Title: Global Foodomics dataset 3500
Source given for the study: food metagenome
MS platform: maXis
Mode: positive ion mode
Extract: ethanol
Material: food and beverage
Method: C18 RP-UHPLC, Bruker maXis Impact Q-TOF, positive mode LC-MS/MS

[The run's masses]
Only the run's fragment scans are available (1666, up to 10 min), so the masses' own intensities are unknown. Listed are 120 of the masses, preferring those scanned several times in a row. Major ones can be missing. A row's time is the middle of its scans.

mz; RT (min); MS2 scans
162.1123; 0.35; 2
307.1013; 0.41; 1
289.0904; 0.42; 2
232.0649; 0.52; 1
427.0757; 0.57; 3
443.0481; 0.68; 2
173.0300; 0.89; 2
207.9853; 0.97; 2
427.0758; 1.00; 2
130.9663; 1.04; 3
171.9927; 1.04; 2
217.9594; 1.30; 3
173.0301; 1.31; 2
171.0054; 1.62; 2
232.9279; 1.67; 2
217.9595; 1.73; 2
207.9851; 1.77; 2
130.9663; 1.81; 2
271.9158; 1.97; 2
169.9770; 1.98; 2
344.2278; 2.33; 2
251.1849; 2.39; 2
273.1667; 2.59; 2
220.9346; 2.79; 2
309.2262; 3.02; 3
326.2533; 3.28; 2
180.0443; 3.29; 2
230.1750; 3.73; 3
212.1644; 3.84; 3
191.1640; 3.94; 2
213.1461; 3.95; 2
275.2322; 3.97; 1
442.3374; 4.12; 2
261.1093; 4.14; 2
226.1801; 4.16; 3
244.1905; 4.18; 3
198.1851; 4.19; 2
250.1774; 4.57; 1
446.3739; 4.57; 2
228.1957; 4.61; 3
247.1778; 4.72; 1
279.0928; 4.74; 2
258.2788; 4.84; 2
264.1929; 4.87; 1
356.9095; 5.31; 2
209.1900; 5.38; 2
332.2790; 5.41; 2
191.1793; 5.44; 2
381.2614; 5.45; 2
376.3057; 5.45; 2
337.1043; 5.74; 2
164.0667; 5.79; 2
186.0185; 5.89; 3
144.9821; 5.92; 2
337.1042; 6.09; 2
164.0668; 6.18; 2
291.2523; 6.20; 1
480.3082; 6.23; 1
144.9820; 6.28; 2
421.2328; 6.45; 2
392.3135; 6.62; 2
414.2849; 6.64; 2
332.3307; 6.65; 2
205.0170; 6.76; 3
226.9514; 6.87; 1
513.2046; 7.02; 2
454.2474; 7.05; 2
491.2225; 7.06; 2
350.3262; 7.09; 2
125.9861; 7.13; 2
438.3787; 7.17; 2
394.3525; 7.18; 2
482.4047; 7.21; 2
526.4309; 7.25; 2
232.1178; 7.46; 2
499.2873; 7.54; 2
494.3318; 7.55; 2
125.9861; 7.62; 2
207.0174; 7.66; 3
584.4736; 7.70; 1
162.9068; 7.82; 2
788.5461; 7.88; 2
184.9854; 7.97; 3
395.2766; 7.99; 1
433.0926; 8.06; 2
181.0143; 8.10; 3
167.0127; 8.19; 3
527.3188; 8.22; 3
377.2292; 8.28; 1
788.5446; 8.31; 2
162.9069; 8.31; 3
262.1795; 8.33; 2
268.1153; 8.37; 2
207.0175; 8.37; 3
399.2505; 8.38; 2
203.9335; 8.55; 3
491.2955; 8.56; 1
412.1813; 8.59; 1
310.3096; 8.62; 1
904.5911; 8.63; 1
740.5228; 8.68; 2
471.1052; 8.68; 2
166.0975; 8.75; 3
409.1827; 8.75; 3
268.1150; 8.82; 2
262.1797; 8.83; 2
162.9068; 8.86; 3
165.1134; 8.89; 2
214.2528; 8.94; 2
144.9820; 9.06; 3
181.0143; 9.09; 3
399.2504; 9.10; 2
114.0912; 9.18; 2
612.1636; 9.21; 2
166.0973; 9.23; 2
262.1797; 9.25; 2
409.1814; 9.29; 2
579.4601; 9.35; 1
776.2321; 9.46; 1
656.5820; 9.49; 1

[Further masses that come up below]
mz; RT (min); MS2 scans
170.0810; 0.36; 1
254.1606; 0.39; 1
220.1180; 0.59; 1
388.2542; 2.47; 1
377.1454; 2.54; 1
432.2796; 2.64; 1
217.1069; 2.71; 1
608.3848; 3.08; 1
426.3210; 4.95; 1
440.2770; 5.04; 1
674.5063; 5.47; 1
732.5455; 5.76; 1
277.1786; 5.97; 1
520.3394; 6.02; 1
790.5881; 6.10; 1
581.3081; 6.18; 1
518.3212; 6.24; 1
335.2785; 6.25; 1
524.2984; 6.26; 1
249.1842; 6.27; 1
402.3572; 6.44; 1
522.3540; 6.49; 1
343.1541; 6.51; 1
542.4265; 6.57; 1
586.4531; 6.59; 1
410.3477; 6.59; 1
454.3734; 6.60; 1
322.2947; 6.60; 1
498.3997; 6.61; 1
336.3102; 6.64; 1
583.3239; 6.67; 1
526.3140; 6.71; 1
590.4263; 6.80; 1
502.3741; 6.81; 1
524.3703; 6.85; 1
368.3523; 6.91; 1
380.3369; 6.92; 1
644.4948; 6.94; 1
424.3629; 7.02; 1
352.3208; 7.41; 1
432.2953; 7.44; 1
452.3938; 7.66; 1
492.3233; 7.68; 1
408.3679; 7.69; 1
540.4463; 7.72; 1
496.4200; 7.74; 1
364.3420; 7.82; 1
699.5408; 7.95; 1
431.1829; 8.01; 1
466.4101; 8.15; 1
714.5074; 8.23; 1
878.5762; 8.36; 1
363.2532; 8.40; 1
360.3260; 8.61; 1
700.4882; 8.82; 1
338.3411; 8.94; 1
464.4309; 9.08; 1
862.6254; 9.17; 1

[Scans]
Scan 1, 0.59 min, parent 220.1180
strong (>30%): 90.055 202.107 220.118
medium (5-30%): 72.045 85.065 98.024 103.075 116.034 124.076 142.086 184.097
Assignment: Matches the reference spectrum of pantothenic acid. Formula C9H17NO5, ion [M+H]+, structure O=C(NCCC(=O)O)C(O)C(C)(C)CO. Class: Organooxygen compounds.
Annotated peaks:
- 220.118: C9H18NO5+ precursor
- 202.107: C9H16NO4+ loss of H2O
- 184.097: C9H14NO3+ loss of 2 H2O
- 142.086: C7H12NO2+ loss of C2H6O3
- 124.076: C7H10NO+
- 116.034: C4H6NO3+ from *C(=O)NCCC(=O)O
- 103.075: C5H11O2+ from *C(O)C(C)(C)CO
- 98.024: C4H4NO2+
- 90.055: C3H8NO2+ loss of C6H10O3
- 85.065: C5H9O+ loss of C4H9NO4
- 72.045: C3H6NO+ loss of C6H12O4

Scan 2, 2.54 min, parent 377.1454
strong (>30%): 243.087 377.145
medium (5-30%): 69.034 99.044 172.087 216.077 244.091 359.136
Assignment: Level 2: Riboflavin | C17H20N4O6 | [M+H]+ | Cc1cc2nc3c(=O)[nH]c(=O)nc-3n(CC(O)C(O)C(O)CO)c2cc1C Regioisomers cannot be ruled out by MS2. (Organoheterocyclic compounds > Pteridines and derivatives).
Annotated peaks:
- 377.145: C17H21N4O6+ precursor
- 359.136: C17H19N4O5+ loss of H2O
- 216.077: C11H10N3O2+ loss of C6H11NO4
- 172.087: C10H10N3+
- 99.044: C5H7O2+
- 69.034: C4H5O+

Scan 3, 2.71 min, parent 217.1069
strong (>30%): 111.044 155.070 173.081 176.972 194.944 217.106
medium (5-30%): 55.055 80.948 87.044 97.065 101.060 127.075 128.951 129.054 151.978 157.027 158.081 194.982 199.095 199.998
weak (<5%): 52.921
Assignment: [M+H]+ of C10H16O5; best candidate, uncertain: Lactone G (AA-DEG), O=C1CCCCC(=O)OCCOCCO1. This spectrum alone may not be enough to confirm it. Confidence 0.51.
Candidates for C10H16O5 [M+H]+, with the chance of each:
- Lactone G (AA-DEG), O=C1CCCCC(=O)OCCOCCO1: 0.51
- something else: 0.49
Annotated peaks:
- 217.106: C10H17O5+ precursor
- 173.081: C8H13O4+ loss of C2H4O
- 155.070: C8H11O3+ loss of C2H6O2
- 129.054: C6H9O3+ loss of C4H8O2
- 127.075: C7H11O2+ loss of C3H6O3
- 111.044: C6H7O2+ loss of C4H10O3
- 101.060: C5H9O2+ loss of C5H8O3
- 97.065: C6H9O+ loss of C4H8O4
- 87.044: C4H7O2+ loss of C6H10O3
- 55.055: C4H7+ loss of C6H10O5

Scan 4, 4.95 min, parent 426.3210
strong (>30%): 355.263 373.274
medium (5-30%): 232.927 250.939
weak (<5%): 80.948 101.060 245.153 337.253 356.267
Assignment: [M+NH4]+ of C24H40O5; best candidate, uncertain: cholic acid, CC(CCC(=O)O)C1CCC2C3C(O)CC4CC(O)CCC4(C)C3CC(O)C12C. Confidence 0.62. Likely class: Steroids and steroid derivatives.
Candidates for C24H40O5 [M+NH4]+, with the chance of each:
- cholic acid, CC(CCC(=O)O)C1CCC2C3C(O)CC4CC(O)CCC4(C)C3CC(O)C12C: 0.62
- avicholic acid, CC(CCC(=O)O)C1C(O)CC2C3C(O)CC4CC(O)CCC4(C)C3CCC21C: 0.04
- something else: 0.34
Annotated peaks:
- 373.274: C24H37O3+ loss of 2 H2O + NH3
- 355.263: C24H35O2+
- 337.253: C24H33O+
- 101.060: C5H9O2+

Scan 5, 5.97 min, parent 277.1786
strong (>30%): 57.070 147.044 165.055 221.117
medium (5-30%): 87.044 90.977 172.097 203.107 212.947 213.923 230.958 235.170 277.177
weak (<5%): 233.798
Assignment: [M+H]+ of C17H24O3, probably 3,5-Di-tert-butyl-4-hydroxycinnamic acid, (E)-, CC(C)(C)c1cc(C=CC(=O)O)cc(C(C)(C)C)c1O. Confidence 0.70. Likely class: Cinnamic acids and derivatives.
Candidates for C17H24O3 [M+H]+, with the chance of each:
- 3,5-Di-tert-butyl-4-hydroxycinnamic acid, (E)-, CC(C)(C)c1cc(C=CC(=O)O)cc(C(C)(C)C)c1O: 0.70
- 6,8-ditert-butyl-2-hydroxy-2,3-dihydrochromen-4-one, CC(C)(C)c1cc2c(c(C(C)(C)C)c1)OC(O)CC2=O: 0.04
- something else: 0.26
Annotated peaks:
- 277.177: C17H25O3+ precursor
- 235.170: C15H23O2+ loss of C2H2O
- 221.117: C13H17O3+ from *c1cc(C=CC(=O)O)cc(C(C)(C)C)c1O
- 203.107: C13H15O2+ loss of C4H10O
- 165.055: C9H9O3+ loss of C8H16
- 147.044: C9H7O2+ coumaroyl acylium
- 87.044: C4H7O2+ loss of C13H18O
- 57.070: C4H9+ from *C(C)(C)C

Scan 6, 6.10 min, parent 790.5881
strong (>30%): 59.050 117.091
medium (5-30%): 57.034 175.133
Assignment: [M+NH4]+ of C39H80O14, probably CC(O)COC(C)COC(C)COC(C)COC(C)COC(C)COC(C)COC(C)COC(C)COC(C)COC(C)COC(C)COC(C)CO. Confidence 0.77. Likely class: Organooxygen compounds.
Candidates for C39H80O14 [M+NH4]+, with the chance of each:
- CC(O)COC(C)COC(C)COC(C)COC(C)COC(C)COC(C)COC(C)COC(C)COC(C)COC(C)COC(C)COC(C)CO: 0.77
- something else: 0.23
Annotated peaks:
- 175.133: C9H19O3+
- 117.091: C6H13O2+
- 59.050: C3H7O+
- 57.034: C3H5O+

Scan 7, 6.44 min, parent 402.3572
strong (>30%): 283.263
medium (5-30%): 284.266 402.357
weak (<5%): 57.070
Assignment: Tentatively 2-hexadecanoyloxyethyl-bis(2-hydroxyethyl)-methylazanium, CCCCCCCCCCCCCCCC(=O)OCC[N+](C)(CCO)CCO or a related isomer (C23H48NO4, [M]+). Confidence 0.70.
Annotated peaks:
- 402.357: C23H48NO4+ precursor
- 283.263: C18H35O2+ loss of C5H13NO2
- 57.070: C4H9+

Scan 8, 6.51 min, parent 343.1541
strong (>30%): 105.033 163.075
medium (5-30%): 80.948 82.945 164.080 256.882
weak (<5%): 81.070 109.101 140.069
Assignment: [M+H]+ of C20H22O5; best candidate, uncertain: Di(propylene glycol) dibenzoate, CC(COCC(C)OC(=O)c1ccccc1)OC(=O)c1ccccc1. Confidence 0.59. Likely class: Benzene and substituted derivatives.
Candidates for C20H22O5 [M+H]+, with the chance of each:
- Di(propylene glycol) dibenzoate, CC(COCC(C)OC(=O)c1ccccc1)OC(=O)c1ccccc1: 0.59
- 2-(2-benzoyloxypropoxy)propyl benzoate, CC(COC(=O)c1ccccc1)OCC(C)OC(=O)c1ccccc1: 0.11
- 3-(3-benzoyloxypropoxy)propyl benzoate, O=C(OCCCOCCCOC(=O)c1ccccc1)c1ccccc1: 0.10
- 2-(1-benzoyloxypropan-2-yloxy)propyl benzoate, CC(COC(=O)c1ccccc1)OC(C)COC(=O)c1ccccc1: 0.09
- something else: 0.11
Annotated peaks:
- 163.075: C10H11O2+ loss of C10H12O3
- 109.101: C8H13+
- 105.033: C7H5O+
- 81.070: C6H9+

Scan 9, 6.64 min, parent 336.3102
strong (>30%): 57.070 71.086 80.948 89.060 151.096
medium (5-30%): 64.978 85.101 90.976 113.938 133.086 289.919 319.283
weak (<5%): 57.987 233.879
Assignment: Likely Triethylene Glycol Monododecyl Ether, CCCCCCCCCCCCOCCOCCOCCO or a close isomer (C18H38O4, [M+NH4]+). Confidence 0.75. Likely class: Organooxygen compounds.
Annotated peaks:
- 151.096: C6H15O4+ loss of C12H27N
- 85.101: C6H13+
- 71.086: C5H11+
- 57.070: C4H9+

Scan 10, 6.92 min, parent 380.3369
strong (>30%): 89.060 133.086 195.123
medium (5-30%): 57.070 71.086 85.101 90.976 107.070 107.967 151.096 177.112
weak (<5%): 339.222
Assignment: Tentatively 3,6,9,12-Tetraoxatetracosan-1-ol, CCCCCCCCCCCCOCCOCCOCCOCCO or a related isomer (C20H42O5, [M+NH4]+). Confidence 0.69. Likely class: Organooxygen compounds.
Annotated peaks:
- 195.123: C8H19O5+ loss of C12H27N
- 151.096: C6H15O4+
- 107.070: C4H11O3+
- 85.101: C6H13+
- 71.086: C5H11+
- 57.070: C4H9+

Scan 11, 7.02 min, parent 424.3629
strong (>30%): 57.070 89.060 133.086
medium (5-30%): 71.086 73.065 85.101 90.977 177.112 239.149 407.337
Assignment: Tentatively Laureth-5, CCCCCCCCCCCCOCCOCCOCCOCCOCCO or a related isomer (C22H46O6, [M+NH4]+). Confidence 0.69. Likely class: Organooxygen compounds.
Annotated peaks:
- 407.337: C22H47O6+ loss of NH3
- 239.149: C10H23O6+ loss of C12H27N
- 85.101: C6H13+
- 73.065: C4H9O+
- 71.086: C5H11+
- 57.070: C4H9+

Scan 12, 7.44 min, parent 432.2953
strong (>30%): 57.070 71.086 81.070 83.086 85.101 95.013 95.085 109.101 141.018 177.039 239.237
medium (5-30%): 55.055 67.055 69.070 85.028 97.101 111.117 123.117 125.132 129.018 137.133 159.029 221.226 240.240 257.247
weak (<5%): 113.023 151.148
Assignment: Tentatively Ascorbyl palmitate, CCCCCCCCCCCCCCCC(=O)OCC(O)C1OC(=O)C(O)=C1O or a related isomer (C22H38O7, [M+NH4]+). Confidence 0.54.
Annotated peaks:
- 257.247: C16H33O2+ loss of C6H9NO5
- 239.237: C16H31O+ loss of C6H11NO6
- 221.226: C16H29+
- 177.039: C6H9O6+
- 159.029: C6H7O5+
- 151.148: C11H19+
- 141.018: C6H5O4+
- 137.133: C10H17+
- 129.018: C5H5O4+
- 125.132: C9H17+
- 123.117: C9H15+
- 113.023: C5H5O3+
- 111.117: C8H15+
- 109.101: C8H13+
- 97.101: C7H13+
- 95.085: C7H11+
- 95.013: C5H3O2+
- 85.101: C6H13+
- 85.028: C4H5O2+
- 83.086: C6H11+
- 81.070: C6H9+
- 71.086: C5H11+
- 69.070: C5H9+
- 67.055: C5H7+
- 57.070: C4H9+
- 55.055: C4H7+

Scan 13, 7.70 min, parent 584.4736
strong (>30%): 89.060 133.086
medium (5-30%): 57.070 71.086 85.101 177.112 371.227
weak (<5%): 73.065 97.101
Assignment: Tentatively CCCCCCCCCCCCCCOCCOCCOCCOCCOCCOCCOCCOCCO or a related isomer (C30H62O9, [M+NH4]+). Confidence 0.60. Likely class: Organooxygen compounds.
Annotated peaks:
- 371.227: C16H35O9+
- 177.112: C8H17O4+
- 133.086: C6H13O3+
- 97.101: C7H13+
- 89.060: C4H9O2+
- 85.101: C6H13+
- 73.065: C4H9O+
- 71.086: C5H11+
- 57.070: C4H9+

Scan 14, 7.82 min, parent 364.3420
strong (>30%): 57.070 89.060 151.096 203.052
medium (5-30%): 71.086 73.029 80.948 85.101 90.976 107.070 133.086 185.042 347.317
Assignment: Tentatively 2-[2-(2-tetradecoxyethoxy)ethoxy]ethanol, CCCCCCCCCCCCCCOCCOCCOCCO or a related isomer (C20H42O4, [M+NH4]+). Confidence 0.63.
Annotated peaks:
- 347.317: C20H43O4+ loss of NH3
- 151.096: C6H15O4+
- 107.070: C4H11O3+
- 85.101: C6H13+
- 73.029: C3H5O2+
- 71.086: C5H11+
- 57.070: C4H9+

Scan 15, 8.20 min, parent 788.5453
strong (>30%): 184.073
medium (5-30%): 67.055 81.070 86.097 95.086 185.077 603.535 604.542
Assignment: Likely the lipid PS 36:2 (C42H78NO10P, [M+H]+). Confidence 0.84.
Annotated peaks:
- 604.542: C35H75NO4P+ loss of C7H4O6
- 603.535: C39H71O4+ loss of C3H8NO6P
- 184.073: C5H15NO4P+
- 95.086: C7H11+
- 86.097: C5H12N+
- 81.070: C6H9+
- 67.055: C5H7+

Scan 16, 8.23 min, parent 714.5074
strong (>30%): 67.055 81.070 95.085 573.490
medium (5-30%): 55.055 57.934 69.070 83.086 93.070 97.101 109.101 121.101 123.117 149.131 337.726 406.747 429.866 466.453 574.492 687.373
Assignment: phosphatidylethanolamine; PE 34:3; C39H72NO8P; [M+H]+. Only the total of carbons and double bonds is known.
Annotated peaks:
- 573.490: C37H65O4+ loss of C2H8NO4P
- 149.131: C11H17+
- 123.117: C9H15+
- 121.101: C9H13+
- 109.101: C8H13+
- 97.101: C7H13+
- 95.085: C7H11+
- 93.070: C7H9+
- 83.086: C6H11+
- 81.070: C6H9+
- 69.070: C5H9+
- 67.055: C5H7+
- 55.055: C4H7+

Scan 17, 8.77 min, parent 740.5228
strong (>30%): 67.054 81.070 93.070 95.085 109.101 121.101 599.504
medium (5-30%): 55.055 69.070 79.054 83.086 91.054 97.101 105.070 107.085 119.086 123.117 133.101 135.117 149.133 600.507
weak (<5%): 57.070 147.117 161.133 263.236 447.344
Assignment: Level 3: PE 36:4 | C41H74NO8P | [M+H]+.
Annotated peaks:
- 599.504: C39H67O4+ loss of C2H8NO4P
- 263.236: C18H31O+
- 161.133: C12H17+
- 149.133: C11H17+
- 147.117: C11H15+
- 135.117: C10H15+
- 133.101: C10H13+
- 123.117: C9H15+
- 121.101: C9H13+
- 119.086: C9H11+
- 109.101: C8H13+
- 107.085: C8H11+
- 105.070: C8H9+
- 97.101: C7H13+
- 95.085: C7H11+
- 93.070: C7H9+
- 91.054: C7H7+
- 83.086: C6H11+
- 81.070: C6H9+
- 79.054: C6H7+
- 69.070: C5H9+
- 67.054: C5H7+
- 57.070: C4H9+
- 55.055: C4H7+

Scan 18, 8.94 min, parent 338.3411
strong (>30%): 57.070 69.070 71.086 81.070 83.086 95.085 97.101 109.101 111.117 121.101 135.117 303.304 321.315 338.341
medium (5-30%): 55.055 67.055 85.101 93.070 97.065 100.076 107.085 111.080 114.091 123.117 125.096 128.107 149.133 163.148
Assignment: [M+H]+ of FA 22:1 amide, C22H43NO; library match, given at the level the spectrum supports. The chain is known only by its carbons and double bonds. Compound class: fatty acid amide.
Annotated peaks:
- 338.341: C22H44NO+ precursor
- 321.315: C22H41O+ loss of NH3
- 303.304: C22H39+ loss of H2O + NH3
- 163.148: C12H19+
- 149.133: C11H17+
- 135.117: C10H15+
- 128.107: C7H14NO+
- 125.096: C8H13O+
- 123.117: C9H15+
- 121.101: C9H13+
- 114.091: C6H12NO+
- 111.117: C8H15+
- 111.080: C7H11O+
- 109.101: C8H13+
- 107.085: C8H11+
- 100.076: C5H10NO+
- 97.101: C7H13+
- 97.065: C6H9O+
- 95.085: C7H11+
- 93.070: C7H9+
- 85.101: C6H13+
- 83.086: C6H11+
- 81.070: C6H9+
- 71.086: C5H11+
- 69.070: C5H9+
- 67.055: C5H7+
- 57.070: C4H9+
- 55.055: C4H7+

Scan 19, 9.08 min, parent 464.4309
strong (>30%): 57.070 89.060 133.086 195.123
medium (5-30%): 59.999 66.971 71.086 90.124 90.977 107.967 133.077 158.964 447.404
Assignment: Tentatively 2-[2-[2-(2-octadecoxyethoxy)ethoxy]ethoxy]ethanol, CCCCCCCCCCCCCCCCCCOCCOCCOCCOCCO or a related isomer (C26H54O5, [M+NH4]+). Confidence 0.66. Likely class: Organooxygen compounds.
Annotated peaks:
- 447.404: C26H55O5+ loss of NH3
- 195.123: C8H19O5+
- 71.086: C5H11+
- 57.070: C4H9+

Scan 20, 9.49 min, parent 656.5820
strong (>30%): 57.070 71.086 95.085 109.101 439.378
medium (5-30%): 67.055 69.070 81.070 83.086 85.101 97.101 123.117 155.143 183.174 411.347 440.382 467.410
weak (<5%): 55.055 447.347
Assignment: triacylglycerol; TG 36:0; C39H74O6; [M+NH4]+. Only the total of carbons and double bonds is known.
Annotated peaks:
- 467.410: C29H55O4+ loss of C10H23NO2
- 439.378: C27H51O4+
- 411.347: C25H47O4+
- 183.174: C12H23O+
- 155.143: C10H19O+
- 123.117: C9H15+
- 109.101: C8H13+
- 97.101: C7H13+
- 95.085: C7H11+
- 85.101: C6H13+
- 83.086: C6H11+
- 81.070: C6H9+
- 71.086: C5H11+
- 69.070: C5H9+
- 67.055: C5H7+
- 57.070: C4H9+
- 55.055: C4H7+

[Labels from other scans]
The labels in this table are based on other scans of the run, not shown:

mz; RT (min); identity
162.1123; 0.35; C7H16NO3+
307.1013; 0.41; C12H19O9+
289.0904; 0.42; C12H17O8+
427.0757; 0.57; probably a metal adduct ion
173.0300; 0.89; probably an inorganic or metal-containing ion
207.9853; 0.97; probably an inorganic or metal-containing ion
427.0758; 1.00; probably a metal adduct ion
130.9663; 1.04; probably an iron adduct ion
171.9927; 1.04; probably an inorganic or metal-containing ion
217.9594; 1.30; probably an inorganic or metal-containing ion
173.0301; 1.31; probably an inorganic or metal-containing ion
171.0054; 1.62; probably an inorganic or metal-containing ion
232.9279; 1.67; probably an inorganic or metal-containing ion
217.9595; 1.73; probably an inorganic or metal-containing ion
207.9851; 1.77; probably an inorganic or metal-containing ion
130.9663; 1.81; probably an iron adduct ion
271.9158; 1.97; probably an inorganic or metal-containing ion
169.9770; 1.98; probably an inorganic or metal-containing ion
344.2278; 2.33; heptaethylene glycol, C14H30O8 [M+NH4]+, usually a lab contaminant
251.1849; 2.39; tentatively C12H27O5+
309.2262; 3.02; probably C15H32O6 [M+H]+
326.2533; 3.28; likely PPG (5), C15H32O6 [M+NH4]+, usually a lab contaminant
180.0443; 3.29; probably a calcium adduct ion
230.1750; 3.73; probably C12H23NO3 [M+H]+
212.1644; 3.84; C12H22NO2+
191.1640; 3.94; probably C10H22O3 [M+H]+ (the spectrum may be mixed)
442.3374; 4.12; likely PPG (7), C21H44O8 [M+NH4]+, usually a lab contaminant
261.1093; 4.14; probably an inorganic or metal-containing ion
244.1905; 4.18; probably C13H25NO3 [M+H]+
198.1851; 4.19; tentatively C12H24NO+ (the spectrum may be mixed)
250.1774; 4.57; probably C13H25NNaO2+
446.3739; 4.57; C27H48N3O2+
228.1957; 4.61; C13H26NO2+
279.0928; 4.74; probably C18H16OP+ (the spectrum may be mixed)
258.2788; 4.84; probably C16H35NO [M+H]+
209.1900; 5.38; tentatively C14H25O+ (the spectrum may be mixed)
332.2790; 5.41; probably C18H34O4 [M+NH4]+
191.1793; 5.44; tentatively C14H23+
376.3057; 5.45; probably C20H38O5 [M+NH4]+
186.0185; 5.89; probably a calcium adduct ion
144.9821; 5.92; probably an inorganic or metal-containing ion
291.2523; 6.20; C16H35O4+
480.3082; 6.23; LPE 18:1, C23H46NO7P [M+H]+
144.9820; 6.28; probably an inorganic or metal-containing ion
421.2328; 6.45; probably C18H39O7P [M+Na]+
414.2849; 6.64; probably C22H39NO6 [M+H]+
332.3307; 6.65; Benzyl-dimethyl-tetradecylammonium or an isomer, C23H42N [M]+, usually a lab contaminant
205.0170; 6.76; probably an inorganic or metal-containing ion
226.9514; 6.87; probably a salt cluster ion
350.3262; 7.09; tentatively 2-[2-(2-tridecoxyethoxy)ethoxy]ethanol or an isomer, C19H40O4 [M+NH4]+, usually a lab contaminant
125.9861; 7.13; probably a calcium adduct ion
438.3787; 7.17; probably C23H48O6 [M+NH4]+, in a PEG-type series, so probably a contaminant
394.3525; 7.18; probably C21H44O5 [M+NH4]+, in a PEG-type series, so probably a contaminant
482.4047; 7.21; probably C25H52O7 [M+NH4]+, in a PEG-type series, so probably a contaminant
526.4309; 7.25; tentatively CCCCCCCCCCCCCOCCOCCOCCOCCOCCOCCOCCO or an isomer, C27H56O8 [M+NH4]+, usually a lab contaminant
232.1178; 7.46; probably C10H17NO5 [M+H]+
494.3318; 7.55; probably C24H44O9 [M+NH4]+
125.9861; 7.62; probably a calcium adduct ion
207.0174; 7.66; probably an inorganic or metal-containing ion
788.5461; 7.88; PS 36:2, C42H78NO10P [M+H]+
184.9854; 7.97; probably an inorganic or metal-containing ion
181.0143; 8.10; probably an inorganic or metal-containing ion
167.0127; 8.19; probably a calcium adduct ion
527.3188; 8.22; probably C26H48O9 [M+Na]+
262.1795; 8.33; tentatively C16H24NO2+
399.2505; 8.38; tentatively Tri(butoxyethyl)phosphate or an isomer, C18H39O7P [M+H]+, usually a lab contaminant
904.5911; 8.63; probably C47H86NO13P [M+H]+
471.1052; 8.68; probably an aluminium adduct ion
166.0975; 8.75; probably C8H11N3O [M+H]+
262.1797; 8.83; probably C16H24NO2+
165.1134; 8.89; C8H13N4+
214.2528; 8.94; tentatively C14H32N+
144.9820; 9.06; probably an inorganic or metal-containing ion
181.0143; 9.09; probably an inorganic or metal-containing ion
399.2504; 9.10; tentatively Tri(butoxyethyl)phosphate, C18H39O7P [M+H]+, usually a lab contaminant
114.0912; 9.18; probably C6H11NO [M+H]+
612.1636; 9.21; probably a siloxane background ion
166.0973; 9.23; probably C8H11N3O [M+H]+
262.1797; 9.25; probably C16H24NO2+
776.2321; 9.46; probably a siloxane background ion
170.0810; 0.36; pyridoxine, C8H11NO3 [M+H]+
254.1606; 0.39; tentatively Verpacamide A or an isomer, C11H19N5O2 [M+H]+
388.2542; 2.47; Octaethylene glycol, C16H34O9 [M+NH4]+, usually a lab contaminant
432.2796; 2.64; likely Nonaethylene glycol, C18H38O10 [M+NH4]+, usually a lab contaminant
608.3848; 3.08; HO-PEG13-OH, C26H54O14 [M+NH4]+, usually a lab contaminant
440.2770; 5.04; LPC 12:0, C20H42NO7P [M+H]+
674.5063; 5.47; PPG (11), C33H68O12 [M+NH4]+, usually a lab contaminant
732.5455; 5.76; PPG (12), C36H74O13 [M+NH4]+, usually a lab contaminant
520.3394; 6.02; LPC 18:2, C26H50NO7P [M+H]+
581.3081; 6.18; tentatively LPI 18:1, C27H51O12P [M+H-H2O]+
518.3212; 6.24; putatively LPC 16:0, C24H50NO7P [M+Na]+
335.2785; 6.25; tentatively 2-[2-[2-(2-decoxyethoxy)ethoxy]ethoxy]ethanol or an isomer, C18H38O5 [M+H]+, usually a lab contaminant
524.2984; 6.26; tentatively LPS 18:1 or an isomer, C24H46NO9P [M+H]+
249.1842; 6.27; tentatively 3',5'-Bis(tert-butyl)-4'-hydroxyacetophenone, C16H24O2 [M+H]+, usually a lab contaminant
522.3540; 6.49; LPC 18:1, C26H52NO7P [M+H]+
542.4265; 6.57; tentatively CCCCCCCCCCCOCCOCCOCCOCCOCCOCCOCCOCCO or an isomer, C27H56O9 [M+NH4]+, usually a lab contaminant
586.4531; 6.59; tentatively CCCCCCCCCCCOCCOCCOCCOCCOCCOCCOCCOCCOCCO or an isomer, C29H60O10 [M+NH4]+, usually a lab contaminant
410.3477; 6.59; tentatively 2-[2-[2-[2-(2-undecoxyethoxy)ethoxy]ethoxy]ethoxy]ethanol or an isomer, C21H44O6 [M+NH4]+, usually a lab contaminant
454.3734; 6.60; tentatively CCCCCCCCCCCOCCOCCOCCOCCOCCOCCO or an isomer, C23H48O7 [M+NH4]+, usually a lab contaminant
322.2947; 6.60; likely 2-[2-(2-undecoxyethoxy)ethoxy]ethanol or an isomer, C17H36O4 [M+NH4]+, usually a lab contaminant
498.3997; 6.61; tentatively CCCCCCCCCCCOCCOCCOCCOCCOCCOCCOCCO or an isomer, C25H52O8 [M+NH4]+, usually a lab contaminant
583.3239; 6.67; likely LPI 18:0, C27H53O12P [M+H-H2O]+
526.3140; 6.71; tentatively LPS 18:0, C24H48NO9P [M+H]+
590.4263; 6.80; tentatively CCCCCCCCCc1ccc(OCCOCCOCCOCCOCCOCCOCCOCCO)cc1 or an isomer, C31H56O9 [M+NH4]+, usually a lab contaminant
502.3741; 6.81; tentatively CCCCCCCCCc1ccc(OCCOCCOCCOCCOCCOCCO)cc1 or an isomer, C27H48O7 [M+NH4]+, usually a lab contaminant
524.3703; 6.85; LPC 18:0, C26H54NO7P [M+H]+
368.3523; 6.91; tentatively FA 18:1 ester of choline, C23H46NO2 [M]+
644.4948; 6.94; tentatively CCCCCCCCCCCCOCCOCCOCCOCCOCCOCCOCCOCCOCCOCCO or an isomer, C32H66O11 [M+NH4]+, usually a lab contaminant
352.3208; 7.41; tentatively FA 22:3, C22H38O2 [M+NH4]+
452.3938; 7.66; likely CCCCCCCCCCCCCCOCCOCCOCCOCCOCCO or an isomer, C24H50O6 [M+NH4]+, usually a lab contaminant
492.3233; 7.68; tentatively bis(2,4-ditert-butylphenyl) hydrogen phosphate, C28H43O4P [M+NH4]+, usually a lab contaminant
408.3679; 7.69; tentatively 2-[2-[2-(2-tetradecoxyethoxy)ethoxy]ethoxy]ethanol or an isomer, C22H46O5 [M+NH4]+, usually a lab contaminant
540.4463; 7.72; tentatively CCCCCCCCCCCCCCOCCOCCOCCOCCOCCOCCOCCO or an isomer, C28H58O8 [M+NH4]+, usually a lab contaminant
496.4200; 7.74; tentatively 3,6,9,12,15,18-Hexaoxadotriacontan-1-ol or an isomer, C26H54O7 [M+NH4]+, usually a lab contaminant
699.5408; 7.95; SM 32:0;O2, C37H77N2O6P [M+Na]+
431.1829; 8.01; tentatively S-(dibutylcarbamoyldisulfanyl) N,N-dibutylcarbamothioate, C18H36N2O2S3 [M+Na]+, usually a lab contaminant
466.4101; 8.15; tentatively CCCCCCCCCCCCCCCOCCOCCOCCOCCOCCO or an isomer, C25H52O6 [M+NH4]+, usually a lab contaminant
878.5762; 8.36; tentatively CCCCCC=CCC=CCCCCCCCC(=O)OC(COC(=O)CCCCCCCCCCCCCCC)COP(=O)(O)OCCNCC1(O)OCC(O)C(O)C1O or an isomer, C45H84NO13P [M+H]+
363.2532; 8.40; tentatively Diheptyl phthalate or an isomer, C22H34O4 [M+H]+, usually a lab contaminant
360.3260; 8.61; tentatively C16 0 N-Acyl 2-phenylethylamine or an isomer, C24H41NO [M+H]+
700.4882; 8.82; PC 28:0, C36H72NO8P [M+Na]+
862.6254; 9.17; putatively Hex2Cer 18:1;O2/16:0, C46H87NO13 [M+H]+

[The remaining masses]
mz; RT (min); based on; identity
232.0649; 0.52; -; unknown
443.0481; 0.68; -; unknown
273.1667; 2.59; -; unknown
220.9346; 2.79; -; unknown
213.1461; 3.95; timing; probably [M+Na]+ of the molecule that gives 191.1640 (C10H22O3)
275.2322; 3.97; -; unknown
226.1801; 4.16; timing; probably [M+H-H2O]+ of the molecule that gives 244.1905 (C13H25NO3)
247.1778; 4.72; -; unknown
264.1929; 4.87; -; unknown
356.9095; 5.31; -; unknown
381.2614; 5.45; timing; probably [M+Na]+ of the molecule that gives 376.3057 (C20H38O5)
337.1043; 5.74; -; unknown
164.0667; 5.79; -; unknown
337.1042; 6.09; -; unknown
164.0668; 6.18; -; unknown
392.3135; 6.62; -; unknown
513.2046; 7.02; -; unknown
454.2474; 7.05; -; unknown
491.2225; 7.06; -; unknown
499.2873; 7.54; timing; probably [M+Na]+ of the molecule that gives 494.3318 (C24H44O9)
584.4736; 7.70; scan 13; tentatively CCCCCCCCCCCCCCOCCOCCOCCOCCOCCOCCOCCOCCO or an isomer, C30H62O9 [M+NH4]+, usually a lab contaminant
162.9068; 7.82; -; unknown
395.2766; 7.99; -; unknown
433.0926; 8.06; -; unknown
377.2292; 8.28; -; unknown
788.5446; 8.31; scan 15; likely PS 36:2, C42H78NO10P [M+H]+
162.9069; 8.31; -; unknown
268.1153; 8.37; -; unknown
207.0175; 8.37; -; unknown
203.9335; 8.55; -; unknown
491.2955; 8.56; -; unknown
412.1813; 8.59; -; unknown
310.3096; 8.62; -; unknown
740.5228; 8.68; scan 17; PE 36:4, C41H74NO8P [M+H]+
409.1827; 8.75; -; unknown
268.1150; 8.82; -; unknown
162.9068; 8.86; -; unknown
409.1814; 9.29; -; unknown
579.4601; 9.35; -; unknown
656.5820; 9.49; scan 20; TG 36:0, C39H74O6 [M+NH4]+
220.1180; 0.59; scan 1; putatively pantothenic acid, C9H17NO5 [M+H]+
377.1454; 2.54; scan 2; putatively Riboflavin, C17H20N4O6 [M+H]+
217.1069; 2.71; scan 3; tentatively Lactone G (AA-DEG), C10H16O5 [M+H]+, usually a lab contaminant
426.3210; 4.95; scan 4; tentatively cholic acid, C24H40O5 [M+NH4]+
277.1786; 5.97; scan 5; likely 3,5-Di-tert-butyl-4-hydroxycinnamic acid, (E)-, C17H24O3 [M+H]+, usually a lab contaminant
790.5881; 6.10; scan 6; likely CC(O)COC(C)COC(C)COC(C)COC(C)COC(C)COC(C)COC(C)COC(C)COC(C)COC(C)COC(C)COC(C)CO, C39H80O14 [M+NH4]+, usually a lab contaminant
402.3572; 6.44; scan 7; tentatively 2-hexadecanoyloxyethyl-bis(2-hydroxyethyl)-methylazanium or an isomer, C23H48NO4 [M]+, usually a lab contaminant
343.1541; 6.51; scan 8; tentatively Di(propylene glycol) dibenzoate, C20H22O5 [M+H]+, usually a lab contaminant
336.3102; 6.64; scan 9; likely Triethylene Glycol Monododecyl Ether or an isomer, C18H38O4 [M+NH4]+, usually a lab contaminant
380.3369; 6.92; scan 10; tentatively 3,6,9,12-Tetraoxatetracosan-1-ol or an isomer, C20H42O5 [M+NH4]+, usually a lab contaminant
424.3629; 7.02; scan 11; tentatively Laureth-5 or an isomer, C22H46O6 [M+NH4]+, usually a lab contaminant
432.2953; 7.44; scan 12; tentatively Ascorbyl palmitate or an isomer, C22H38O7 [M+NH4]+
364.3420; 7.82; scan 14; tentatively 2-[2-(2-tetradecoxyethoxy)ethoxy]ethanol or an isomer, C20H42O4 [M+NH4]+, usually a lab contaminant
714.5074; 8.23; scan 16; PE 34:3, C39H72NO8P [M+H]+
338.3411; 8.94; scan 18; putatively FA 22:1 amide, C22H43NO [M+H]+, usually a lab contaminant
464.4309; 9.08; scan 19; tentatively 2-[2-[2-(2-octadecoxyethoxy)ethoxy]ethoxy]ethanol or an isomer, C26H54O5 [M+NH4]+, usually a lab contaminant

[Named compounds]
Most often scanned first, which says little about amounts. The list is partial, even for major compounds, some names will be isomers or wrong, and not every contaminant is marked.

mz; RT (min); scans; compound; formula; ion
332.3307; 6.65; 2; Benzyl-dimethyl-tetradecylammonium or an isomer, usually a lab contaminant; C23H42N; [M]+
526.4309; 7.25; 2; tentatively CCCCCCCCCCCCCOCCOCCOCCOCCOCCOCCOCCO or an isomer, usually a lab contaminant; C27H56O8; [M+NH4]+
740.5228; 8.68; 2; PE 36:4; C41H74NO8P; [M+H]+
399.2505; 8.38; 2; tentatively Tri(butoxyethyl)phosphate or an isomer, usually a lab contaminant; C18H39O7P; [M+H]+
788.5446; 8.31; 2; likely PS 36:2; C42H78NO10P; [M+H]+
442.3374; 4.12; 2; likely PPG (7), usually a lab contaminant; C21H44O8; [M+NH4]+
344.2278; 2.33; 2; heptaethylene glycol, usually a lab contaminant; C14H30O8; [M+NH4]+
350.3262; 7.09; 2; tentatively 2-[2-(2-tridecoxyethoxy)ethoxy]ethanol or an isomer, usually a lab contaminant; C19H40O4; [M+NH4]+
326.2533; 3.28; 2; likely PPG (5), usually a lab contaminant; C15H32O6; [M+NH4]+
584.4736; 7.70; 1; tentatively CCCCCCCCCCCCCCOCCOCCOCCOCCOCCOCCOCCOCCO or an isomer, usually a lab contaminant; C30H62O9; [M+NH4]+
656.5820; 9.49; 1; TG 36:0; C39H74O6; [M+NH4]+
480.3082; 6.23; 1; LPE 18:1; C23H46NO7P; [M+H]+
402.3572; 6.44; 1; tentatively 2-hexadecanoyloxyethyl-bis(2-hydroxyethyl)-methylazanium or an isomer, usually a lab contaminant; C23H48NO4; [M]+
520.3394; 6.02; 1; LPC 18:2; C26H50NO7P; [M+H]+
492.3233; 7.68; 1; tentatively bis(2,4-ditert-butylphenyl) hydrogen phosphate, usually a lab contaminant; C28H43O4P; [M+NH4]+
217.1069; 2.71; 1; tentatively Lactone G (AA-DEG), usually a lab contaminant; C10H16O5; [M+H]+
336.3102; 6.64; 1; likely Triethylene Glycol Monododecyl Ether or an isomer, usually a lab contaminant; C18H38O4; [M+NH4]+
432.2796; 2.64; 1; likely Nonaethylene glycol, usually a lab contaminant; C18H38O10; [M+NH4]+
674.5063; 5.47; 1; PPG (11), usually a lab contaminant; C33H68O12; [M+NH4]+
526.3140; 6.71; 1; tentatively LPS 18:0; C24H48NO9P; [M+H]+
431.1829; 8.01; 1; tentatively S-(dibutylcarbamoyldisulfanyl) N,N-dibutylcarbamothioate, usually a lab contaminant; C18H36N2O2S3; [M+Na]+
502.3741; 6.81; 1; tentatively CCCCCCCCCc1ccc(OCCOCCOCCOCCOCCOCCO)cc1 or an isomer, usually a lab contaminant; C27H48O7; [M+NH4]+
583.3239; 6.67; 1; likely LPI 18:0; C27H53O12P; [M+H-H2O]+
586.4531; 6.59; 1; tentatively CCCCCCCCCCCOCCOCCOCCOCCOCCOCCOCCOCCOCCO or an isomer, usually a lab contaminant; C29H60O10; [M+NH4]+
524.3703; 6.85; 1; LPC 18:0; C26H54NO7P; [M+H]+
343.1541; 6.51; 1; tentatively Di(propylene glycol) dibenzoate, usually a lab contaminant; C20H22O5; [M+H]+
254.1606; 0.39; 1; tentatively Verpacamide A or an isomer; C11H19N5O2; [M+H]+
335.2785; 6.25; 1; tentatively 2-[2-[2-(2-decoxyethoxy)ethoxy]ethoxy]ethanol or an isomer, usually a lab contaminant; C18H38O5; [M+H]+
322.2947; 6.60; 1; likely 2-[2-(2-undecoxyethoxy)ethoxy]ethanol or an isomer, usually a lab contaminant; C17H36O4; [M+NH4]+
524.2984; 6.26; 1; tentatively LPS 18:1 or an isomer; C24H46NO9P; [M+H]+
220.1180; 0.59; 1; putatively pantothenic acid; C9H17NO5; [M+H]+
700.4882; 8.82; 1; PC 28:0; C36H72NO8P; [M+Na]+
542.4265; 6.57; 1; tentatively CCCCCCCCCCCOCCOCCOCCOCCOCCOCCOCCOCCO or an isomer, usually a lab contaminant; C27H56O9; [M+NH4]+
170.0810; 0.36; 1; pyridoxine; C8H11NO3; [M+H]+
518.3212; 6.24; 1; putatively LPC 16:0; C24H50NO7P; [M+Na]+
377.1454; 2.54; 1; putatively Riboflavin; C17H20N4O6; [M+H]+
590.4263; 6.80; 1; tentatively CCCCCCCCCc1ccc(OCCOCCOCCOCCOCCOCCOCCOCCO)cc1 or an isomer, usually a lab contaminant; C31H56O9; [M+NH4]+
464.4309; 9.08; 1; tentatively 2-[2-[2-(2-octadecoxyethoxy)ethoxy]ethoxy]ethanol or an isomer, usually a lab contaminant; C26H54O5; [M+NH4]+
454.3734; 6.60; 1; tentatively CCCCCCCCCCCOCCOCCOCCOCCOCCOCCO or an isomer, usually a lab contaminant; C23H48O7; [M+NH4]+
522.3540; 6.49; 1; LPC 18:1; C26H52NO7P; [M+H]+
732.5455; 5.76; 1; PPG (12), usually a lab contaminant; C36H74O13; [M+NH4]+
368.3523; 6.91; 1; tentatively FA 18:1 ester of choline; C23H46NO2; [M]+
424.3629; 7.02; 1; tentatively Laureth-5 or an isomer, usually a lab contaminant; C22H46O6; [M+NH4]+
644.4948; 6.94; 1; tentatively CCCCCCCCCCCCOCCOCCOCCOCCOCCOCCOCCOCCOCCOCCO or an isomer, usually a lab contaminant; C32H66O11; [M+NH4]+
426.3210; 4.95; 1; tentatively cholic acid; C24H40O5; [M+NH4]+
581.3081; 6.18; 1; tentatively LPI 18:1; C27H51O12P; [M+H-H2O]+
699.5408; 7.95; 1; SM 32:0;O2; C37H77N2O6P; [M+Na]+
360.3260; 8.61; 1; tentatively C16 0 N-Acyl 2-phenylethylamine or an isomer; C24H41NO; [M+H]+
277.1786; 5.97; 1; likely 3,5-Di-tert-butyl-4-hydroxycinnamic acid, (E)-, usually a lab contaminant; C17H24O3; [M+H]+
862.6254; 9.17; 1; putatively Hex2Cer 18:1;O2/16:0; C46H87NO13; [M+H]+
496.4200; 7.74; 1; tentatively 3,6,9,12,15,18-Hexaoxadotriacontan-1-ol or an isomer, usually a lab contaminant; C26H54O7; [M+NH4]+
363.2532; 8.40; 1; tentatively Diheptyl phthalate or an isomer, usually a lab contaminant; C22H34O4; [M+H]+
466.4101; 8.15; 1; tentatively CCCCCCCCCCCCCCCOCCOCCOCCOCCOCCO or an isomer, usually a lab contaminant; C25H52O6; [M+NH4]+
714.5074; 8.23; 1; PE 34:3; C39H72NO8P; [M+H]+
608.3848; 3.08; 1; HO-PEG13-OH, usually a lab contaminant; C26H54O14; [M+NH4]+
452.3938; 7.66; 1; likely CCCCCCCCCCCCCCOCCOCCOCCOCCOCCO or an isomer, usually a lab contaminant; C24H50O6; [M+NH4]+
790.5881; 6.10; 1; likely CC(O)COC(C)COC(C)COC(C)COC(C)COC(C)COC(C)COC(C)COC(C)COC(C)COC(C)COC(C)COC(C)CO, usually a lab contaminant; C39H80O14; [M+NH4]+
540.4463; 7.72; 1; tentatively CCCCCCCCCCCCCCOCCOCCOCCOCCOCCOCCOCCO or an isomer, usually a lab contaminant; C28H58O8; [M+NH4]+
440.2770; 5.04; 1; LPC 12:0; C20H42NO7P; [M+H]+
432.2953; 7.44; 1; tentatively Ascorbyl palmitate or an isomer; C22H38O7; [M+NH4]+
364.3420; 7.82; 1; tentatively 2-[2-(2-tetradecoxyethoxy)ethoxy]ethanol or an isomer, usually a lab contaminant; C20H42O4; [M+NH4]+
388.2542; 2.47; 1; Octaethylene glycol, usually a lab contaminant; C16H34O9; [M+NH4]+
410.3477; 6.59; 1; tentatively 2-[2-[2-[2-(2-undecoxyethoxy)ethoxy]ethoxy]ethoxy]ethanol or an isomer, usually a lab contaminant; C21H44O6; [M+NH4]+
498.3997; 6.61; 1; tentatively CCCCCCCCCCCOCCOCCOCCOCCOCCOCCOCCO or an isomer, usually a lab contaminant; C25H52O8; [M+NH4]+
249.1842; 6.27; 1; tentatively 3',5'-Bis(tert-butyl)-4'-hydroxyacetophenone, usually a lab contaminant; C16H24O2; [M+H]+
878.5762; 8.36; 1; tentatively CCCCCC=CCC=CCCCCCCCC(=O)OC(COC(=O)CCCCCCCCCCCCCCC)COP(=O)(O)OCCNCC1(O)OCC(O)C(O)C1O or an isomer; C45H84NO13P; [M+H]+
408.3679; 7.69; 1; tentatively 2-[2-[2-(2-tetradecoxyethoxy)ethoxy]ethoxy]ethanol or an isomer, usually a lab contaminant; C22H46O5; [M+NH4]+
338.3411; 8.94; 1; putatively FA 22:1 amide, usually a lab contaminant; C22H43NO; [M+H]+
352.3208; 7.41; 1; tentatively FA 22:3; C22H38O2; [M+NH4]+
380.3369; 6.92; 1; tentatively 3,6,9,12-Tetraoxatetracosan-1-ol or an isomer, usually a lab contaminant; C20H42O5; [M+NH4]+